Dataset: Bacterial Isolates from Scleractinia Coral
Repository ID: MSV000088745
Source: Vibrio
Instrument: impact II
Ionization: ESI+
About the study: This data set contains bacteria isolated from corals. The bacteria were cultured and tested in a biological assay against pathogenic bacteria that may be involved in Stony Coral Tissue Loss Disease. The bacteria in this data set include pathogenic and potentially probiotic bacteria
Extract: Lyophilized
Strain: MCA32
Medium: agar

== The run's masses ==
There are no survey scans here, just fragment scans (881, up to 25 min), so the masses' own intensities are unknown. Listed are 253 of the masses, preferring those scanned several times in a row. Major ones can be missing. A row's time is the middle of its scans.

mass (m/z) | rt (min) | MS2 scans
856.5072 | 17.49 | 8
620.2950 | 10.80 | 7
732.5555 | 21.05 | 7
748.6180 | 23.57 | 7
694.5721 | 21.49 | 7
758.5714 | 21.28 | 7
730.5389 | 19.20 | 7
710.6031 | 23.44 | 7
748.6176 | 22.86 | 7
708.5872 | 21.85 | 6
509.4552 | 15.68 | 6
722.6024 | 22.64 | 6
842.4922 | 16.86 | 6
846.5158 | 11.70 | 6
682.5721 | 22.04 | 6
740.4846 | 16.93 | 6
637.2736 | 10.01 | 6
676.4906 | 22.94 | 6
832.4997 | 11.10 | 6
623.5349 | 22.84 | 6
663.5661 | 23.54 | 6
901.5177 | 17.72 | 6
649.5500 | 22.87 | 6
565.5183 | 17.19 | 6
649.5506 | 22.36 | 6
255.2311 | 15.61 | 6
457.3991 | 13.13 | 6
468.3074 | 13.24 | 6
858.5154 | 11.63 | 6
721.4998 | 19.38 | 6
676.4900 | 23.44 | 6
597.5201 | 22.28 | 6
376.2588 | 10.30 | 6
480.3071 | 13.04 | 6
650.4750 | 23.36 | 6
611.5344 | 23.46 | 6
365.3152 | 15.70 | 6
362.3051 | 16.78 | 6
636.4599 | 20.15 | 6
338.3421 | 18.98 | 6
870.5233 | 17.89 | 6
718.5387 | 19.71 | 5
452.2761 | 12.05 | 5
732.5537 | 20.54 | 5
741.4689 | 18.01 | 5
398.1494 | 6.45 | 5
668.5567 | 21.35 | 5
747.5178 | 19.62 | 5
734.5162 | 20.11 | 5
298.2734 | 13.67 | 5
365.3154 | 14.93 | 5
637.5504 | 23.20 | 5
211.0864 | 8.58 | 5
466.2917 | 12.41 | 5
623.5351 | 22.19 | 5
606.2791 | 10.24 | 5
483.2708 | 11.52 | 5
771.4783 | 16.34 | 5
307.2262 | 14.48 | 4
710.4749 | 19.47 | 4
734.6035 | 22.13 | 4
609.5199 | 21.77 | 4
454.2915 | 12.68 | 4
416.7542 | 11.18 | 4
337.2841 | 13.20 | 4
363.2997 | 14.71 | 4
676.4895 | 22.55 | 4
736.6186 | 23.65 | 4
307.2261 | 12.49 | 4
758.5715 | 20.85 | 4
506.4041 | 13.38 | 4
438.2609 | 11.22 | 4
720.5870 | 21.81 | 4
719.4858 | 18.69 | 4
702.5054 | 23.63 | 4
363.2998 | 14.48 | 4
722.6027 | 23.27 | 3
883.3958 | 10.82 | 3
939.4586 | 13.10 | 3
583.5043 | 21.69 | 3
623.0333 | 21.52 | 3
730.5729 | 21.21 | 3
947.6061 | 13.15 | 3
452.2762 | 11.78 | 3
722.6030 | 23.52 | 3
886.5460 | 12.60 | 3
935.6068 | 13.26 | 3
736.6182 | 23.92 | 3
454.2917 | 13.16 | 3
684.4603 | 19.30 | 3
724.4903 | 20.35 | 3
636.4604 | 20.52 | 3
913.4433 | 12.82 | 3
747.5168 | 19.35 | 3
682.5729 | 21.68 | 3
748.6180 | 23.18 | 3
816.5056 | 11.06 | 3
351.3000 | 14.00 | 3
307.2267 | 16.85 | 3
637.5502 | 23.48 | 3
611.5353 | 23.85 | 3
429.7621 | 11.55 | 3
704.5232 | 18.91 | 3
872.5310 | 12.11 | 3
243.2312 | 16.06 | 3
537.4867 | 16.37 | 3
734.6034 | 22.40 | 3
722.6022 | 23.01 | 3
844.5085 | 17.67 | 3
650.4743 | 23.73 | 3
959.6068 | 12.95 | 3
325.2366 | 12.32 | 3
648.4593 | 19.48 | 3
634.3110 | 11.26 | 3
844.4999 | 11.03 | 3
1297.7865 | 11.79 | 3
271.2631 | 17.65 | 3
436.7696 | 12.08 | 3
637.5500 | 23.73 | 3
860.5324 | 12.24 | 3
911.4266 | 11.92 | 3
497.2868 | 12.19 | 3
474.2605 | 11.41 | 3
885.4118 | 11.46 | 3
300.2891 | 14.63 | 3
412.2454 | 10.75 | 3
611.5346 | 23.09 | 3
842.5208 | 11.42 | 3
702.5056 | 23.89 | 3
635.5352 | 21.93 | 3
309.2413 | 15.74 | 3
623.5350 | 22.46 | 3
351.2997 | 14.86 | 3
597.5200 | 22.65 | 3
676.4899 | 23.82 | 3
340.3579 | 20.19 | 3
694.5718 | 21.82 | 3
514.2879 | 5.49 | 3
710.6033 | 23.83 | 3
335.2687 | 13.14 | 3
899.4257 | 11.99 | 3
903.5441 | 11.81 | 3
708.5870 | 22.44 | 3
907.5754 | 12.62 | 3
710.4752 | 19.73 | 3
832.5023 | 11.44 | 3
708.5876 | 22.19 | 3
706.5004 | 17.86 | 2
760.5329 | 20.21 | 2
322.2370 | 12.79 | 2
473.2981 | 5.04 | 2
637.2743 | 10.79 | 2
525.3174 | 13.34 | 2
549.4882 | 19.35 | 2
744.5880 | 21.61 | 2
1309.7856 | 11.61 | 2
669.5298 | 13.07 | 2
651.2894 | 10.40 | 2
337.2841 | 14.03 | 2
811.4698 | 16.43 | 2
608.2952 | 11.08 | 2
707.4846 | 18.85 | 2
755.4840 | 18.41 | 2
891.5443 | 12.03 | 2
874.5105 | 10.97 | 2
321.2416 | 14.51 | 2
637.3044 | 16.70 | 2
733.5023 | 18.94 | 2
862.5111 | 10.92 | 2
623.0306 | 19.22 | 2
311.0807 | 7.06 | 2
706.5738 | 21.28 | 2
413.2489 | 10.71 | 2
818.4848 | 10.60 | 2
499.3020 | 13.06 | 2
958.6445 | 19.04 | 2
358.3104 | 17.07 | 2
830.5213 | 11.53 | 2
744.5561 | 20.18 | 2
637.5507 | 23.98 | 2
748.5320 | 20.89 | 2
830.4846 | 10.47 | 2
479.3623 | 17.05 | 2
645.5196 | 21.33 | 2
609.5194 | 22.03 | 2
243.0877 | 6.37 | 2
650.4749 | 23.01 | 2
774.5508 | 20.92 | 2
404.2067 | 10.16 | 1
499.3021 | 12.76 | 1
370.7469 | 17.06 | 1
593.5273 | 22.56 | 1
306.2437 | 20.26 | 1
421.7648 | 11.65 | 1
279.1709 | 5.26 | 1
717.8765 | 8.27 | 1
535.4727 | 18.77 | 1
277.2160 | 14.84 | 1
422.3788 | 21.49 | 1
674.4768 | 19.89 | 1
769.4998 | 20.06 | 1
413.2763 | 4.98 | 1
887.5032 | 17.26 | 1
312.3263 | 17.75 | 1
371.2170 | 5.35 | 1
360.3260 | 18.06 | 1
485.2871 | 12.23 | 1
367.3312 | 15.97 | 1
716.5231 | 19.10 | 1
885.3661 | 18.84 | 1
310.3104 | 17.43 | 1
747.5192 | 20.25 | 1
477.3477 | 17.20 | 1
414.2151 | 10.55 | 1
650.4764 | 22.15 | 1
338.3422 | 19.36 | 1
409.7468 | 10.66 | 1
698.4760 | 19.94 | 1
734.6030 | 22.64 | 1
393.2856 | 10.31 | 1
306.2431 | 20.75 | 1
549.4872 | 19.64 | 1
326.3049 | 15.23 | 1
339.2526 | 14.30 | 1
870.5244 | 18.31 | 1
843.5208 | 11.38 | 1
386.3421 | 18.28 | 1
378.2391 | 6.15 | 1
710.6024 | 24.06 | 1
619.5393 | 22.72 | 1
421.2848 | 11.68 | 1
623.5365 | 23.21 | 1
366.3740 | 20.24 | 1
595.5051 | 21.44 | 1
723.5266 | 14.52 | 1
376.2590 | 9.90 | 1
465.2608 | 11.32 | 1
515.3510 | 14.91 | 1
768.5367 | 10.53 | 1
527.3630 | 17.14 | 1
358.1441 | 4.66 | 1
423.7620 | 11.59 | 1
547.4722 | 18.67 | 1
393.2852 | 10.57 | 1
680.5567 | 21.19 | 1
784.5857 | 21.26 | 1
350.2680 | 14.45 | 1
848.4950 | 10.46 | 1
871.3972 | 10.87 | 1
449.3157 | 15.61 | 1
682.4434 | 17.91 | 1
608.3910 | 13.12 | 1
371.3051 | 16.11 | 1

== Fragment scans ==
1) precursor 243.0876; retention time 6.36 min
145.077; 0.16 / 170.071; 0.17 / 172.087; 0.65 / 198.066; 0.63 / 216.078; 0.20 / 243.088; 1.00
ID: Neutral formula C12H10N4O2 ([M+H]+); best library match lumichrome, SMILES Cc1cc2nc3nc(O)nc(O)c3nc2cc1C. No standard was run, so an isomer is possible.
Peak formulas, by exact mass: 145.077 C9H9N2+ | 170.071 C10H8N3+ | 172.087 C10H10N3+ | 198.066 C11H8N3O+ | 216.078 C11H10N3O2+ | 243.088 C12H11N4O2+ precursor

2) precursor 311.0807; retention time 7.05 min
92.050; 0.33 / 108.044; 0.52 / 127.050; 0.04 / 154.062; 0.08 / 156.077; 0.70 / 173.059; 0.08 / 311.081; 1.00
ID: Putatively Sulfadimethoxine (C12H14N4O4S, [M+H]+): c1(OC)cc(NS(=O)(=O)c2ccc(N)cc2)nc(OC)n1 A positional isomer or stereoisomer could give the same spectrum.
Peak formulas, by exact mass: 92.050 C6H6N+ | 108.044 C6H6NO+ | 127.050 C5H7N2O2+ | 154.062 C6H8N3O2+ | 156.077 C6H10N3O2+ | 311.081 C12H15N4O4S+ precursor

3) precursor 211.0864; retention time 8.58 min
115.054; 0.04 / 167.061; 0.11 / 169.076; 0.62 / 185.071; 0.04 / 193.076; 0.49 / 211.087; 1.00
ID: [M+H]+ of C13H10N2O, probably 1-acetyl beta carboline, CC(=O)c1nccc2c1[nH]c1ccccc12.
Structure candidates for C13H10N2O [M+H]+, most likely first: 0.74 1-acetyl beta carboline, CC(=O)c1nccc2c1[nH]c1ccccc12 | 0.05 1-(3H-benzo[e]benzimidazol-2-yl)ethanone, CC(=O)c1nc2c(ccc3ccccc32)[nH]1 | 0.21 something else
Peak formulas, by exact mass: 115.054 C9H7+ | 167.061 C11H7N2+ | 169.076 C11H9N2+ | 185.071 C11H9N2O+ | 193.076 C13H9N2+ | 211.087 C13H11N2O+ precursor

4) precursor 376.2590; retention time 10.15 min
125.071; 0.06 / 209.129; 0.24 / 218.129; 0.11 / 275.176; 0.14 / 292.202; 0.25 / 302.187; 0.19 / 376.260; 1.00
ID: [M+H]+ of C21H33N3O3; best candidate, uncertain: CC(C)(C)C(=O)Nc1cc(NC(=O)C(C)(C)C)cc(NC(=O)C(C)(C)C)c1.
Structure candidates for C21H33N3O3 [M+H]+, most likely first: 0.68 CC(C)(C)C(=O)Nc1cc(NC(=O)C(C)(C)C)cc(NC(=O)C(C)(C)C)c1 | 0.32 something else
Peak formulas, by exact mass: 125.071 C6H9N2O+ | 209.129 C11H17N2O2+ | 218.129 C12H16N3O+ | 275.176 C16H23N2O2+ | 292.202 C16H26N3O2+ | 302.187 C17H24N3O2+ | 376.260 C21H34N3O3+ precursor

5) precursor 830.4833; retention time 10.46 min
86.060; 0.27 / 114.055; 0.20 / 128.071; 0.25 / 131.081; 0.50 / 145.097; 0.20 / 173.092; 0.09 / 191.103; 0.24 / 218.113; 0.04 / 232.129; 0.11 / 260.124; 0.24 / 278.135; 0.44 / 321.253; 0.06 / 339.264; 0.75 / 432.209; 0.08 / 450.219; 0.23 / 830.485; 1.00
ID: [M+H]+ of C38H67N7O13; probably Amphibactin S, CCCCCCC=CCCCCCC(=O)NC(CCCN(O)C(C)=O)C(=O)NC(CCCN(O)C(C)=O)C(=O)NC(CO)C(=O)NC(CCCN(O)C(C)=O)C(=O)O or a near isomer.
Peak formulas, by exact mass: 86.060 C4H8NO+ | 114.055 C5H8NO2+ | 128.071 C6H10NO2+ | 131.081 C5H11N2O2+ | 145.097 C6H13N2O2+ | 173.092 C7H13N2O3+ | 191.103 C7H15N2O4+ | 218.113 C8H16N3O4+ | 321.253 C19H33N2O2+ | 339.264 C19H35N2O3+ | 830.485 C38H68N7O13+ precursor

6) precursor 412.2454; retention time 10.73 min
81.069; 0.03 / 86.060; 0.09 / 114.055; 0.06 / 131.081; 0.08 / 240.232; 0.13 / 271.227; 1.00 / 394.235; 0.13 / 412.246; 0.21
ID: Lipid: LPE 13:0 (C18H38NO7P, [M+H]+).
Peak formulas, by exact mass: 86.060 C4H8NO+ | 114.055 C5H8NO2+ | 240.232 C15H30NO+ | 271.227 C16H31O3+ | 394.235 C18H37NO6P+ | 412.246 C18H39NO7P+ precursor

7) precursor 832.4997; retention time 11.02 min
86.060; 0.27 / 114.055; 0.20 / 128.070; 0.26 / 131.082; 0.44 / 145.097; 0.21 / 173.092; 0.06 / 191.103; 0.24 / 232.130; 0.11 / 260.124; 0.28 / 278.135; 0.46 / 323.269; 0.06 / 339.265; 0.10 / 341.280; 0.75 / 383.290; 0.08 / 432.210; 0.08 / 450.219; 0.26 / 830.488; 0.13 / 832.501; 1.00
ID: [M+H]+ of C38H69N7O13; probably CCCCCCCCCCCCCC(=O)NC(CCCN(O)C(C)=O)C(=O)NC(CCCN(O)C(C)=O)C(=O)NC(CO)C(=O)NC(CCCN(O)C(C)=O)C(=O)O or a near isomer.
Peak formulas, by exact mass: 86.060 C4H8NO+ | 114.055 C5H8NO2+ | 128.070 C6H10NO2+ | 131.082 C5H11N2O2+ | 145.097 C6H13N2O2+ | 173.092 C7H13N2O3+ | 323.269 C19H35N2O2+ | 339.265 C19H35N2O3+ | 341.280 C19H37N2O3+ | 832.501 C38H70N7O13+ precursor

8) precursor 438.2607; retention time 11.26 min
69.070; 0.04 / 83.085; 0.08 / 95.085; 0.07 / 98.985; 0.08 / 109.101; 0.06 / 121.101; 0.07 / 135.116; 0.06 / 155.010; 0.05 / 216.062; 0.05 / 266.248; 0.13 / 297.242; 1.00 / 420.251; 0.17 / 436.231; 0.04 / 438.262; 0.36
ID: Fragments are those of a lysophosphatidylethanolamine. Mass fits LPE 15:1, C20H40NO7P, as [M+H]+. The chain is known only by its carbons and double bonds.
Peak formulas, by exact mass: 83.085 C6H11+ | 95.085 C7H11+ | 98.985 H4O4P+ | 109.101 C8H13+ | 121.101 C9H13+ | 135.116 C10H15+ | 155.010 C3H8O5P+ | 216.062 C5H15NO6P+ | 266.248 C17H32NO+ | 297.242 C18H33O3+ | 420.251 C20H39NO6P+ | 438.262 C20H41NO7P+ precursor

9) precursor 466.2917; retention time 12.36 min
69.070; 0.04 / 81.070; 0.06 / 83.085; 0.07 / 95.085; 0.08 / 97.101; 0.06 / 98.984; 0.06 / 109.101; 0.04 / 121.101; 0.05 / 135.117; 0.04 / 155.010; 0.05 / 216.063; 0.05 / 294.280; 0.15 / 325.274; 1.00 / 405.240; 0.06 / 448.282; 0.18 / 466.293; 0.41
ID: [M+H]+ of LPE 17:1, C22H44NO7P (rule-based lipid annotation).
Peak formulas, by exact mass: 69.070 C5H9+ | 81.070 C6H9+ | 83.085 C6H11+ | 95.085 C7H11+ | 97.101 C7H13+ | 98.984 H4O4P+ | 121.101 C9H13+ | 155.010 C3H8O5P+ | 216.063 C5H15NO6P+ | 294.280 C19H36NO+ | 325.274 C20H37O3+ | 405.240 C20H38O6P+ | 448.282 C22H43NO6P+ | 466.293 C22H45NO7P+ precursor

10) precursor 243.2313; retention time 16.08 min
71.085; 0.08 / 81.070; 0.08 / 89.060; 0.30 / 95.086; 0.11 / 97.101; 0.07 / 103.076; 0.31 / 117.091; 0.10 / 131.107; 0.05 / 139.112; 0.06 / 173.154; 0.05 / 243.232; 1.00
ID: [M+H]+ of C15H30O2; probably Pentadecanoic acid, CCCCCCCCCCCCCCC(=O)O or a near isomer.
Structure candidates for C15H30O2 [M+H]+, most likely first: 0.38 Pentadecanoic acid, CCCCCCCCCCCCCCC(=O)O | 0.07 Methyl tetradecanoate, CCCCCCCCCCCCCC(=O)OC | 0.55 something else
Peak formulas, by exact mass: 71.085 C5H11+ | 81.070 C6H9+ | 95.086 C7H11+ | 97.101 C7H13+ | 103.076 C5H11O2+ | 117.091 C6H13O2+ | 131.107 C7H15O2+ | 173.154 C10H21O2+ | 243.232 C15H31O2+ precursor

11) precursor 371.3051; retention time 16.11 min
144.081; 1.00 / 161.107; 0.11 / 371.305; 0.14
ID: [M+H]+ of C24H38N2O; probably tryptamine-C14:0, CCCCCCCCCCCCCC(=O)NCCc1c[nH]c2ccccc12 or a near isomer. Likely class: Indoles and derivatives.
Structure candidates for C24H38N2O [M+H]+, most likely first: 0.47 tryptamine-C14:0, CCCCCCCCCCCCCC(=O)NCCc1c[nH]c2ccccc12 | 0.53 something else
Peak formulas, by exact mass: 144.081 C10H10N+ | 161.107 C10H13N2+ | 371.305 C24H39N2O+ precursor

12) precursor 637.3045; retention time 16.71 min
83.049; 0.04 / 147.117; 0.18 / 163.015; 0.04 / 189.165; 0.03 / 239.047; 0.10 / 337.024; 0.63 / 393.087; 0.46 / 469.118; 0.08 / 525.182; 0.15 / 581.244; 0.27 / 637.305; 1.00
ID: [M+H]+ of C33H50O8P2; best candidate, uncertain: CC(C)(C)c1ccc(OP2(=O)OCC3(CO2)COP(=O)(Oc2ccc(C(C)(C)C)cc2C(C)(C)C)OC3)c(C(C)(C)C)c1.
Structure candidates for C33H50O8P2 [M+H]+, most likely first: 0.64 CC(C)(C)c1ccc(OP2(=O)OCC3(CO2)COP(=O)(Oc2ccc(C(C)(C)C)cc2C(C)(C)C)OC3)c(C(C)(C)C)c1 | 0.36 something else
Peak formulas, by exact mass: 83.049 C5H7O+ | 147.117 C11H15+ | 163.015 C5H8O4P+ | 189.165 C14H21+ | 239.047 C11H12O4P+ | 393.087 C15H23O8P2+ | 469.118 C21H27O8P2+ | 525.182 C25H35O8P2+ | 581.244 C29H43O8P2+ | 637.305 C33H51O8P2+ precursor

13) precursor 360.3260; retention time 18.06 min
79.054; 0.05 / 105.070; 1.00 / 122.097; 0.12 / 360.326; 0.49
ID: Tentatively C16 0 N-Acyl 2-phenylethylamine, CCCCCCCCCCCCCCCC(=O)NCCc1ccccc1 or a related isomer (C24H41NO, [M+H]+).
Structure candidates for C24H41NO [M+H]+, most likely first: 0.22 C16 0 N-Acyl 2-phenylethylamine, CCCCCCCCCCCCCCCC(=O)NCCc1ccccc1 | 0.78 something else
Peak formulas, by exact mass: 79.054 C6H7+ | 105.070 C8H9+ | 122.097 C8H12N+ | 360.326 C24H42NO+ precursor

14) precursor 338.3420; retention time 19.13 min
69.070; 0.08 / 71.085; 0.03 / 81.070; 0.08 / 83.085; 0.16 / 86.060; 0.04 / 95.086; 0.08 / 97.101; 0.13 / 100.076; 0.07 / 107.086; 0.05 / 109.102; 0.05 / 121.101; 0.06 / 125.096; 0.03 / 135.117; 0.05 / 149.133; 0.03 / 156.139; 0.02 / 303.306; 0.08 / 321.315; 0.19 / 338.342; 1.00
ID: C22H43NO, [M+H]+: FA 22:1 amide or an isomer (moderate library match). Double-bond position and branching are not determined.
Peak formulas, by exact mass: 69.070 C5H9+ | 71.085 C5H11+ | 81.070 C6H9+ | 83.085 C6H11+ | 86.060 C4H8NO+ | 95.086 C7H11+ | 97.101 C7H13+ | 100.076 C5H10NO+ | 107.086 C8H11+ | 109.102 C8H13+ | 121.101 C9H13+ | 125.096 C8H13O+ | 135.117 C10H15+ | 149.133 C11H17+ | 156.139 C9H18NO+ | 303.306 C22H39+ | 321.315 C22H41O+ | 338.342 C22H44NO+ precursor

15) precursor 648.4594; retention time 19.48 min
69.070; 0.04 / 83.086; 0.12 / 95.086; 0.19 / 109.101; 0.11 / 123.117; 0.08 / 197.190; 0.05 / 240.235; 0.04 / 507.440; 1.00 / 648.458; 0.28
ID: Level 3: PE 29:1 | C34H66NO8P | [M+H]+. Only the total of carbons and double bonds is known.
Peak formulas, by exact mass: 83.086 C6H11+ | 95.086 C7H11+ | 109.101 C8H13+ | 123.117 C9H15+ | 197.190 C13H25O+ | 507.440 C32H59O4+ | 648.458 C34H67NO8P+ precursor

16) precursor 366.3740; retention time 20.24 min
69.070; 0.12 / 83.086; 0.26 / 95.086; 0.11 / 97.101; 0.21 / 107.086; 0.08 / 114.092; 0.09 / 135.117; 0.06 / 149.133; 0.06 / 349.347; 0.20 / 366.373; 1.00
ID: A weak lead: FA 24:1 amide, C24H47NO, [M+H]+.
Peak formulas, by exact mass: 69.070 C5H9+ | 83.086 C6H11+ | 95.086 C7H11+ | 97.101 C7H13+ | 107.086 C8H11+ | 114.092 C6H12NO+ | 135.117 C10H15+ | 149.133 C11H17+ | 349.347 C24H45O+ | 366.373 C24H48NO+ precursor

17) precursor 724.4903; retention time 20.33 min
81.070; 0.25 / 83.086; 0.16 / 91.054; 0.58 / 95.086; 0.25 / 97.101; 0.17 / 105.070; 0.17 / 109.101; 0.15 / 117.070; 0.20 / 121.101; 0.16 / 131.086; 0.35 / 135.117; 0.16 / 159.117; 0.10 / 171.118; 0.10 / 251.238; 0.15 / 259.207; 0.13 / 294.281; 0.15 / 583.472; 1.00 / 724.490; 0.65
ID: phosphatidylethanolamine; PE 35:5; C40H70NO8P; [M+H]+.
Peak formulas, by exact mass: 81.070 C6H9+ | 83.086 C6H11+ | 91.054 C7H7+ | 95.086 C7H11+ | 97.101 C7H13+ | 105.070 C8H9+ | 109.101 C8H13+ | 117.070 C9H9+ | 121.101 C9H13+ | 131.086 C10H11+ | 135.117 C10H15+ | 159.117 C12H15+ | 171.118 C13H15+ | 251.238 C17H31O+ | 259.207 C18H27O+ | 294.281 C19H36NO+ | 583.472 C38H63O4+ | 724.490 C40H71NO8P+ precursor

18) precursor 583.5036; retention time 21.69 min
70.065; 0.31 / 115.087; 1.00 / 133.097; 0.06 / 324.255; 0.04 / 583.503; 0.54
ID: Tentatively CCCCCCCCCCCCCCC(=O)OC(CCCCCC)CCCCCCC(=O)NC(CCCN)C(=O)O or a related isomer (C34H66N2O5, [M+H]+).
Structure candidates for C34H66N2O5 [M+H]+, most likely first: 0.15 CCCCCCCCCCCCCCC(=O)OC(CCCCCC)CCCCCCC(=O)NC(CCCN)C(=O)O | 0.05 CCCCCCCCCCCC(CC(=O)NC(CCCN)C(=O)O)OC(=O)CCCCCCCCCCCC(C)C (in silico) | 0.80 something else
Peak formulas, by exact mass: 70.065 C4H8N+ | 115.087 C5H11N2O+ | 133.097 C5H13N2O2+ | 324.255 C19H34NO3+ | 583.503 C34H67N2O5+ precursor

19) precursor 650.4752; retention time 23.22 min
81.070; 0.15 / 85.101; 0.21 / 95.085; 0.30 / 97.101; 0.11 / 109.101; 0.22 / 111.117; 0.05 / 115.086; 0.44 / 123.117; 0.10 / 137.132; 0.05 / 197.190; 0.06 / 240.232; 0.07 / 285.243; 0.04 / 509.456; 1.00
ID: Lipid: PE 29:0 (C34H68NO8P, [M+H]+). Only the total of carbons and double bonds is known.
Peak formulas, by exact mass: 81.070 C6H9+ | 85.101 C6H13+ | 95.085 C7H11+ | 97.101 C7H13+ | 109.101 C8H13+ | 111.117 C8H15+ | 123.117 C9H15+ | 137.132 C10H17+ | 197.190 C13H25O+ | 240.232 C15H30NO+ | 509.456 C32H61O4+

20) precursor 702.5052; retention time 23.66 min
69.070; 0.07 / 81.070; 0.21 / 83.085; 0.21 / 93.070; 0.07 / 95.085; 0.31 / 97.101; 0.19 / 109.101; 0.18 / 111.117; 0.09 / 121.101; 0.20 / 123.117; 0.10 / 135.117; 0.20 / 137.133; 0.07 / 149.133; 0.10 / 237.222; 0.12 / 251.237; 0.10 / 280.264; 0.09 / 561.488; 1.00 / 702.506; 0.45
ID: [M+H]+ of PE 33:2, C38H72NO8P (rule-based lipid annotation).
Peak formulas, by exact mass: 69.070 C5H9+ | 81.070 C6H9+ | 83.085 C6H11+ | 93.070 C7H9+ | 95.085 C7H11+ | 97.101 C7H13+ | 109.101 C8H13+ | 111.117 C8H15+ | 121.101 C9H13+ | 123.117 C9H15+ | 135.117 C10H15+ | 137.133 C10H17+ | 149.133 C11H17+ | 237.222 C16H29O+ | 251.237 C17H31O+ | 280.264 C18H34NO+ | 561.488 C36H65O4+ | 702.506 C38H73NO8P+ precursor

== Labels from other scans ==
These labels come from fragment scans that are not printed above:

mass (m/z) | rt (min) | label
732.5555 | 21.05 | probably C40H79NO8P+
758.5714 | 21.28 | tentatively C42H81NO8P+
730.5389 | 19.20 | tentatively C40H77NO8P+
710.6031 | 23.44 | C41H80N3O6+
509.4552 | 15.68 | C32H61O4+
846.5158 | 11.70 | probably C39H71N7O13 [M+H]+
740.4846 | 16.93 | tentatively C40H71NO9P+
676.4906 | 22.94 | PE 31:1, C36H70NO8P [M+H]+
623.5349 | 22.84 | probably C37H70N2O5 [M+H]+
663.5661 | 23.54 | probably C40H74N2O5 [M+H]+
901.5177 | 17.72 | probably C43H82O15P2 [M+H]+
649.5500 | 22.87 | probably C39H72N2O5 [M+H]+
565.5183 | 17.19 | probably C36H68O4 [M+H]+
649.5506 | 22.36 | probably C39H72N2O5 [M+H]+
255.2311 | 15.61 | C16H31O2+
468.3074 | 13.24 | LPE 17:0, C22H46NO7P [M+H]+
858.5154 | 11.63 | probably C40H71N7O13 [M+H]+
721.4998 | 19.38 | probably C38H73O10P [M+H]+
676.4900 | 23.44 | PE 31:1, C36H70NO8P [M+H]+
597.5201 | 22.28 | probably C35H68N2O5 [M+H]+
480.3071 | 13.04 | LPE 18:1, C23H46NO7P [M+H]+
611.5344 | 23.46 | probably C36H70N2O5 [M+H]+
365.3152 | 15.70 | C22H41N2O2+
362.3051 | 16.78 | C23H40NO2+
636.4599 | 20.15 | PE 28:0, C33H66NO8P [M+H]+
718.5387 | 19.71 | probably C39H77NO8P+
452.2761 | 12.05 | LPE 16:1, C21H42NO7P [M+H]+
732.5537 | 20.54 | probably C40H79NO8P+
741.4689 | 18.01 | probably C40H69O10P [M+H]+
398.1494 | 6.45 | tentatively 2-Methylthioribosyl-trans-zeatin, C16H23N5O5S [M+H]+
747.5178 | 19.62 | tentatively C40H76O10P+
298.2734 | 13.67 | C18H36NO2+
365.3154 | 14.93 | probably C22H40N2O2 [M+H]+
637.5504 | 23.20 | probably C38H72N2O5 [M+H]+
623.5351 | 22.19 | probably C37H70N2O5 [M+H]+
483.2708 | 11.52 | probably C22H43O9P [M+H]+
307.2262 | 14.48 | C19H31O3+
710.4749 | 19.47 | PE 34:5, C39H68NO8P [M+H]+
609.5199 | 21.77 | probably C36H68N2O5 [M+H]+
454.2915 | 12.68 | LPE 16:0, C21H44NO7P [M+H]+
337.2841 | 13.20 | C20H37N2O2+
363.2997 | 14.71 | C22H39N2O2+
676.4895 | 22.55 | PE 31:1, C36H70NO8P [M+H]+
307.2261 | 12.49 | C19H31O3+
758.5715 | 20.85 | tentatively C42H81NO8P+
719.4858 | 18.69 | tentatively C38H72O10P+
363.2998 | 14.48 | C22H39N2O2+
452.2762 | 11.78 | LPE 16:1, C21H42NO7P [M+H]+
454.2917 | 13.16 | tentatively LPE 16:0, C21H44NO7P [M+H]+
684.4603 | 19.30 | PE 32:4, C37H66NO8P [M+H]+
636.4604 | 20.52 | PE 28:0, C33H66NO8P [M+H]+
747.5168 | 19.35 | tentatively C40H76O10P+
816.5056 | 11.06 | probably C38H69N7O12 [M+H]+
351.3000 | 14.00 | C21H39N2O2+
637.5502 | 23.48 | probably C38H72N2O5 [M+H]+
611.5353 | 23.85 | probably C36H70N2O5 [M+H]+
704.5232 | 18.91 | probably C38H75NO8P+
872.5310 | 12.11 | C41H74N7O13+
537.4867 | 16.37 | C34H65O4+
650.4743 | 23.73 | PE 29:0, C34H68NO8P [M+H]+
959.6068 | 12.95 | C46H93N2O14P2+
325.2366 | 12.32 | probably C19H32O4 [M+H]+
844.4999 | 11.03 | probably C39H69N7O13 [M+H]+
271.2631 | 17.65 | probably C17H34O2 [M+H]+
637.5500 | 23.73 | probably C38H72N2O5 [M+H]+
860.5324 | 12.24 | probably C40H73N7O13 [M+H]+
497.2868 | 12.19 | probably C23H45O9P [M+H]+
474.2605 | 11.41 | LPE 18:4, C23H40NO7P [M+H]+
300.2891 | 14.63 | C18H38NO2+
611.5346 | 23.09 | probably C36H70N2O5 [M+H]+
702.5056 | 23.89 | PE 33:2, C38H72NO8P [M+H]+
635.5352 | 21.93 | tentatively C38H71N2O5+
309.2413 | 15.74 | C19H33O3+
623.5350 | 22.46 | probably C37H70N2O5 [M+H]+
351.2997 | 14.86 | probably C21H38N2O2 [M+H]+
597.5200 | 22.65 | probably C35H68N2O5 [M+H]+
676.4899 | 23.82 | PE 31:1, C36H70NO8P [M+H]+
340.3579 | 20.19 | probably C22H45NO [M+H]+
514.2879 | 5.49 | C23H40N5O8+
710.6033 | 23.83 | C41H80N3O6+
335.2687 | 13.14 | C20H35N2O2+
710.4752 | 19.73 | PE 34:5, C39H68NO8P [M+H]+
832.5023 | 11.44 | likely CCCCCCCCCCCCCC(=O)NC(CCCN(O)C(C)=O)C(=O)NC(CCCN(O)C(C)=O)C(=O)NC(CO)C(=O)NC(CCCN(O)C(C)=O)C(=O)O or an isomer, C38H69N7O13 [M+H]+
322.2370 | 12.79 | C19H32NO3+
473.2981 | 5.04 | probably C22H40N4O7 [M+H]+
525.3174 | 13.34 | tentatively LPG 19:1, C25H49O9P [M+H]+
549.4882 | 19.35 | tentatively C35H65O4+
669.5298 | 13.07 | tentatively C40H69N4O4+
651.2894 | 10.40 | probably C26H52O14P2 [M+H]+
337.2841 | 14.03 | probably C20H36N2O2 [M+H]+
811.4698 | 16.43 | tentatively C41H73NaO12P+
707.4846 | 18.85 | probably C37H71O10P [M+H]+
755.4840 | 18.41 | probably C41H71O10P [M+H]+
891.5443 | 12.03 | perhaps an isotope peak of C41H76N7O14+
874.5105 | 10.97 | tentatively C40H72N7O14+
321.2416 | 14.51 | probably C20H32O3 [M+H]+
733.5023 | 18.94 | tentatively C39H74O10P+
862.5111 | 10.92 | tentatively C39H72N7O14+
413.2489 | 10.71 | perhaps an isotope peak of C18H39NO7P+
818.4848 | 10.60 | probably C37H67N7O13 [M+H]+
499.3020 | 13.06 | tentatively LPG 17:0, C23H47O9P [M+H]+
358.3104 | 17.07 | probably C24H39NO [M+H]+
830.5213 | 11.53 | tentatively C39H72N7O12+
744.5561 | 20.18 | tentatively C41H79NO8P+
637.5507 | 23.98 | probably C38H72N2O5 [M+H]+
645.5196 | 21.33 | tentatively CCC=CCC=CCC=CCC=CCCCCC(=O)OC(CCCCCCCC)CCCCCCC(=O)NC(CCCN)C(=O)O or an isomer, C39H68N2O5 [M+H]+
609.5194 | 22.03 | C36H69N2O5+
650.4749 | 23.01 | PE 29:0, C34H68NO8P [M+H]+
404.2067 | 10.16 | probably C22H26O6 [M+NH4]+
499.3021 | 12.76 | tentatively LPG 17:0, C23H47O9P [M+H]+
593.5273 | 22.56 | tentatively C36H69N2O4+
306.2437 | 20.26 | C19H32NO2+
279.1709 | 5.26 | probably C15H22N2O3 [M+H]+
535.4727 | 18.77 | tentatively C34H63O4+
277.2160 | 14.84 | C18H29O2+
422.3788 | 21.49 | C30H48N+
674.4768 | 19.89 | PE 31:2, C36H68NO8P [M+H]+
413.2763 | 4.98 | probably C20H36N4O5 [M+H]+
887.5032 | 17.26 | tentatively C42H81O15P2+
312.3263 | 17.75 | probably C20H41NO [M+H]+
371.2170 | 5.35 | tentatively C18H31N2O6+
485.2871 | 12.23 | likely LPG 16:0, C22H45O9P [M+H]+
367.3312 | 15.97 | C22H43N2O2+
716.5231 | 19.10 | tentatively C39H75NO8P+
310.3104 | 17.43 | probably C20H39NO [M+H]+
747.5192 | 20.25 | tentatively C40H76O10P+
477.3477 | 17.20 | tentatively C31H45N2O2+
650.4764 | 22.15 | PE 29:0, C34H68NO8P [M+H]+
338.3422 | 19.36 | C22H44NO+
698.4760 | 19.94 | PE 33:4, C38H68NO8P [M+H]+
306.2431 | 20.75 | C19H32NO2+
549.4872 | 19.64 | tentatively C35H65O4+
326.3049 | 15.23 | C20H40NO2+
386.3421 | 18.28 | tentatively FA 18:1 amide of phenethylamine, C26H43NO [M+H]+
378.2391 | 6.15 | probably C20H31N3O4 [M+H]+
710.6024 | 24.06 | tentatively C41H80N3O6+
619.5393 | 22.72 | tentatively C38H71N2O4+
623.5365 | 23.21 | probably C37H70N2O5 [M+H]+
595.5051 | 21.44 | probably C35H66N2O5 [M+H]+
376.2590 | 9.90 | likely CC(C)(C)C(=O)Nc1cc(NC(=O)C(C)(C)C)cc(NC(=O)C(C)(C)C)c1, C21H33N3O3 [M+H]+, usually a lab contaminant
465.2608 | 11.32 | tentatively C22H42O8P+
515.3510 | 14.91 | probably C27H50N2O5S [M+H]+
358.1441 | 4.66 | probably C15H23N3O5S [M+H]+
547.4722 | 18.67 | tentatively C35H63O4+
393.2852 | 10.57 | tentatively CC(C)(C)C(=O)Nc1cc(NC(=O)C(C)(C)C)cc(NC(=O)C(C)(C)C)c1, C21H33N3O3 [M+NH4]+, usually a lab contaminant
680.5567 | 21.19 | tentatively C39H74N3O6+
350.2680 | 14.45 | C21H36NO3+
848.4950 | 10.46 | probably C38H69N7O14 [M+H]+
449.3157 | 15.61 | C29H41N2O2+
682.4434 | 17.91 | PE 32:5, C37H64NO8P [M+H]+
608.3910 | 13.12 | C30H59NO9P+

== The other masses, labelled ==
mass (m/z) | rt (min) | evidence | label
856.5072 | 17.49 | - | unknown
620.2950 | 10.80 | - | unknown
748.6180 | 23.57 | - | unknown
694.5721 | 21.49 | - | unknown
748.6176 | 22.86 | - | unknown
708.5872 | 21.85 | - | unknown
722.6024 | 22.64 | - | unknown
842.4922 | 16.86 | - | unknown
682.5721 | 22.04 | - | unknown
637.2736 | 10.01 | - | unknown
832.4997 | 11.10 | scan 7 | likely CCCCCCCCCCCCCC(=O)NC(CCCN(O)C(C)=O)C(=O)NC(CCCN(O)C(C)=O)C(=O)NC(CO)C(=O)NC(CCCN(O)C(C)=O)C(=O)O or an isomer, C38H69N7O13 [M+H]+
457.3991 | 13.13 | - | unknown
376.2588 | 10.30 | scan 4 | tentatively CC(C)(C)C(=O)Nc1cc(NC(=O)C(C)(C)C)cc(NC(=O)C(C)(C)C)c1, C21H33N3O3 [M+H]+, usually a lab contaminant
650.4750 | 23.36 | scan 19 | PE 29:0, C34H68NO8P [M+H]+
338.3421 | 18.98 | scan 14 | tentatively FA 22:1 amide or an isomer, C22H43NO [M+H]+, usually a lab contaminant
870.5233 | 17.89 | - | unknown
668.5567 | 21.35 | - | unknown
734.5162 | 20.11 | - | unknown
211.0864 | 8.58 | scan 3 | likely 1-acetyl beta carboline, C13H10N2O [M+H]+
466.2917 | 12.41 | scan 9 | LPE 17:1, C22H44NO7P [M+H]+
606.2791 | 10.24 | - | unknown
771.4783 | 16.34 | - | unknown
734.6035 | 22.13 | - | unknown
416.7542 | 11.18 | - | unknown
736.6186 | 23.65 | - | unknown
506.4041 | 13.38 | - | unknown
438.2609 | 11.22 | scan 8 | LPE 15:1, C20H40NO7P [M+H]+
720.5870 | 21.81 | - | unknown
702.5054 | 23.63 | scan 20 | PE 33:2, C38H72NO8P [M+H]+
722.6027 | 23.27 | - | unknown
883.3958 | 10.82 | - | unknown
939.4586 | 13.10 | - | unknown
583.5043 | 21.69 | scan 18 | tentatively CCCCCCCCCCCCCCC(=O)OC(CCCCCC)CCCCCCC(=O)NC(CCCN)C(=O)O or an isomer, C34H66N2O5 [M+H]+
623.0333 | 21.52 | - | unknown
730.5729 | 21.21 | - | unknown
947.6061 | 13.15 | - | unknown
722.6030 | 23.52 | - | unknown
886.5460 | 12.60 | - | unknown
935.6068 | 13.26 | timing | probably [2M+H]+ of the molecule that gives 468.3074 (LPE 17:0)
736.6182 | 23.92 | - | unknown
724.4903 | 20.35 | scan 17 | PE 35:5, C40H70NO8P [M+H]+
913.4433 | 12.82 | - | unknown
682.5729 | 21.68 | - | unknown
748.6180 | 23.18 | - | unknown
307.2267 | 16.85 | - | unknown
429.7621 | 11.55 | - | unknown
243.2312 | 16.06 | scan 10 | likely Pentadecanoic acid or an isomer, C15H30O2 [M+H]+
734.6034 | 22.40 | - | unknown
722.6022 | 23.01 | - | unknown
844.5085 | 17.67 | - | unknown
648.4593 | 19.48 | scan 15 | PE 29:1, C34H66NO8P [M+H]+
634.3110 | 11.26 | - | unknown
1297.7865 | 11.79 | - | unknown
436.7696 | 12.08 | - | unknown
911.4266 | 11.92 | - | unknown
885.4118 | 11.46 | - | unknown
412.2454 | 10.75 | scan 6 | LPE 13:0, C18H38NO7P [M+H]+
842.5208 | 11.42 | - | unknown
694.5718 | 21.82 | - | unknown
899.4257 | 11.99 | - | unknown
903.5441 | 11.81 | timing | probably [2M+H]+ of the molecule that gives 452.2762 (LPE 16:1)
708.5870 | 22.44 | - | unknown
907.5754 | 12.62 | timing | probably [2M+H]+ of the molecule that gives 454.2915 (LPE 16:0)
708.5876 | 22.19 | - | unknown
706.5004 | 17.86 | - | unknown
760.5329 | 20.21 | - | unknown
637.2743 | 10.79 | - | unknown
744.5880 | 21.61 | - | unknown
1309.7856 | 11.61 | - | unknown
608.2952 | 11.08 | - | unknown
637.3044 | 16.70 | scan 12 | tentatively CC(C)(C)c1ccc(OP2(=O)OCC3(CO2)COP(=O)(Oc2ccc(C(C)(C)C)cc2C(C)(C)C)OC3)c(C(C)(C)C)c1, C33H50O8P2 [M+H]+, usually a lab contaminant
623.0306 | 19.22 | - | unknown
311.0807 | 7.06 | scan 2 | putatively Sulfadimethoxine, C12H14N4O4S [M+H]+, often an added standard
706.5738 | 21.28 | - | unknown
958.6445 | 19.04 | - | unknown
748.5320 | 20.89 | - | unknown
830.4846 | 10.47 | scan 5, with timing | likely Amphibactin S or an isomer, C38H67N7O13 [M+H]+, though it may just be [M+H-H2O]+ of the molecule that gives 848.4950 (C38H69N7O14)
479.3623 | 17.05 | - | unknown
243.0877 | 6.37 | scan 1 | putatively lumichrome, C12H10N4O2 [M+H]+
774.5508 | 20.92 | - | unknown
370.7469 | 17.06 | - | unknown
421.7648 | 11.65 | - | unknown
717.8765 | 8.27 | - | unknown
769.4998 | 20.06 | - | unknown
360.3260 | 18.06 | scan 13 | tentatively C16 0 N-Acyl 2-phenylethylamine or an isomer, C24H41NO [M+H]+
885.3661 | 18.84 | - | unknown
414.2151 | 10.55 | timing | probably [M+K]+ of the molecule that gives 393.2852 (C21H33N3O3), usually a lab contaminant
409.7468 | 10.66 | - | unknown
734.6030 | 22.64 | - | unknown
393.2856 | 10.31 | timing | probably [M+NH4]+ of the molecule that gives 376.2588 (C21H33N3O3), usually a lab contaminant
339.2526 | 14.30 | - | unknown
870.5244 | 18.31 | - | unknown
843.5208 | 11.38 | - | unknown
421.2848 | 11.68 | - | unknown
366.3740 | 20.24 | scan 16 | tentatively FA 24:1 amide, C24H47NO [M+H]+, usually a lab contaminant
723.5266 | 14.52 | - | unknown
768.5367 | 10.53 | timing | probably [2M+NH4]+ of the molecule that gives 393.2852 (C21H33N3O3), usually a lab contaminant
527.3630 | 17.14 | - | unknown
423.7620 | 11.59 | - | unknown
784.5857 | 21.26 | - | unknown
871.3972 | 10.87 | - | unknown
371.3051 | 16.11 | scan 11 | likely tryptamine-C14:0 or an isomer, C24H38N2O [M+H]+

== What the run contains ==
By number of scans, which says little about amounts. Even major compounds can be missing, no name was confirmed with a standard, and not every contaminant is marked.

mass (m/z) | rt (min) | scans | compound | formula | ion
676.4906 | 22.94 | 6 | PE 31:1 | C36H70NO8P | [M+H]+
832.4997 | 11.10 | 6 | likely CCCCCCCCCCCCCC(=O)NC(CCCN(O)C(C)=O)C(=O)NC(CCCN(O)C(C)=O)C(=O)NC(CO)C(=O)NC(CCCN(O)C(C)=O)C(=O)O or an isomer | C38H69N7O13 | [M+H]+
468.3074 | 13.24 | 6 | LPE 17:0 | C22H46NO7P | [M+H]+
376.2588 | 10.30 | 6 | tentatively CC(C)(C)C(=O)Nc1cc(NC(=O)C(C)(C)C)cc(NC(=O)C(C)(C)C)c1, usually a lab contaminant | C21H33N3O3 | [M+H]+
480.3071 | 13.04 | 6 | LPE 18:1 | C23H46NO7P | [M+H]+
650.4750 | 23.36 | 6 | PE 29:0 | C34H68NO8P | [M+H]+
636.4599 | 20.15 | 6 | PE 28:0 | C33H66NO8P | [M+H]+
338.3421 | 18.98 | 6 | tentatively FA 22:1 amide or an isomer, usually a lab contaminant | C22H43NO | [M+H]+
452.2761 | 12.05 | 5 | LPE 16:1 | C21H42NO7P | [M+H]+
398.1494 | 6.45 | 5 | tentatively 2-Methylthioribosyl-trans-zeatin | C16H23N5O5S | [M+H]+
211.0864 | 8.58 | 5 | likely 1-acetyl beta carboline | C13H10N2O | [M+H]+
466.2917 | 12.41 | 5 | LPE 17:1 | C22H44NO7P | [M+H]+
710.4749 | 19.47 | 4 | PE 34:5 | C39H68NO8P | [M+H]+
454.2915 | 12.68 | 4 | LPE 16:0 | C21H44NO7P | [M+H]+
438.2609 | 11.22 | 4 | LPE 15:1 | C20H40NO7P | [M+H]+
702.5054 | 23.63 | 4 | PE 33:2 | C38H72NO8P | [M+H]+
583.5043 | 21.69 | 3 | tentatively CCCCCCCCCCCCCCC(=O)OC(CCCCCC)CCCCCCC(=O)NC(CCCN)C(=O)O or an isomer | C34H66N2O5 | [M+H]+
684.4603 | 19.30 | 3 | PE 32:4 | C37H66NO8P | [M+H]+
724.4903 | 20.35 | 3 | PE 35:5 | C40H70NO8P | [M+H]+
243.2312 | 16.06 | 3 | likely Pentadecanoic acid or an isomer | C15H30O2 | [M+H]+
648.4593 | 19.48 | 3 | PE 29:1 | C34H66NO8P | [M+H]+
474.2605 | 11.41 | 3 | LPE 18:4 | C23H40NO7P | [M+H]+
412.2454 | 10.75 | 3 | LPE 13:0 | C18H38NO7P | [M+H]+
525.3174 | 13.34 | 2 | tentatively LPG 19:1 | C25H49O9P | [M+H]+
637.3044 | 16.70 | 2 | tentatively CC(C)(C)c1ccc(OP2(=O)OCC3(CO2)COP(=O)(Oc2ccc(C(C)(C)C)cc2C(C)(C)C)OC3)c(C(C)(C)C)c1, usually a lab contaminant | C33H50O8P2 | [M+H]+
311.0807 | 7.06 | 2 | putatively Sulfadimethoxine, often an added standard | C12H14N4O4S | [M+H]+
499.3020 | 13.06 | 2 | tentatively LPG 17:0 | C23H47O9P | [M+H]+
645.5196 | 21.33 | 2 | tentatively CCC=CCC=CCC=CCC=CCCCCC(=O)OC(CCCCCCCC)CCCCCCC(=O)NC(CCCN)C(=O)O or an isomer | C39H68N2O5 | [M+H]+
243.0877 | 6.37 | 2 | putatively lumichrome | C12H10N4O2 | [M+H]+
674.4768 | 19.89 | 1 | PE 31:2 | C36H68NO8P | [M+H]+
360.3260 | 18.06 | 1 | tentatively C16 0 N-Acyl 2-phenylethylamine or an isomer | C24H41NO | [M+H]+
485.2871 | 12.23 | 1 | likely LPG 16:0 | C22H45O9P | [M+H]+
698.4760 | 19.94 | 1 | PE 33:4 | C38H68NO8P | [M+H]+
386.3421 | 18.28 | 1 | tentatively FA 18:1 amide of phenethylamine | C26H43NO | [M+H]+
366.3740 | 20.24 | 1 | tentatively FA 24:1 amide, usually a lab contaminant | C24H47NO | [M+H]+
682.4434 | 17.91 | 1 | PE 32:5 | C37H64NO8P | [M+H]+
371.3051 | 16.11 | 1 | likely tryptamine-C14:0 or an isomer | C24H38N2O | [M+H]+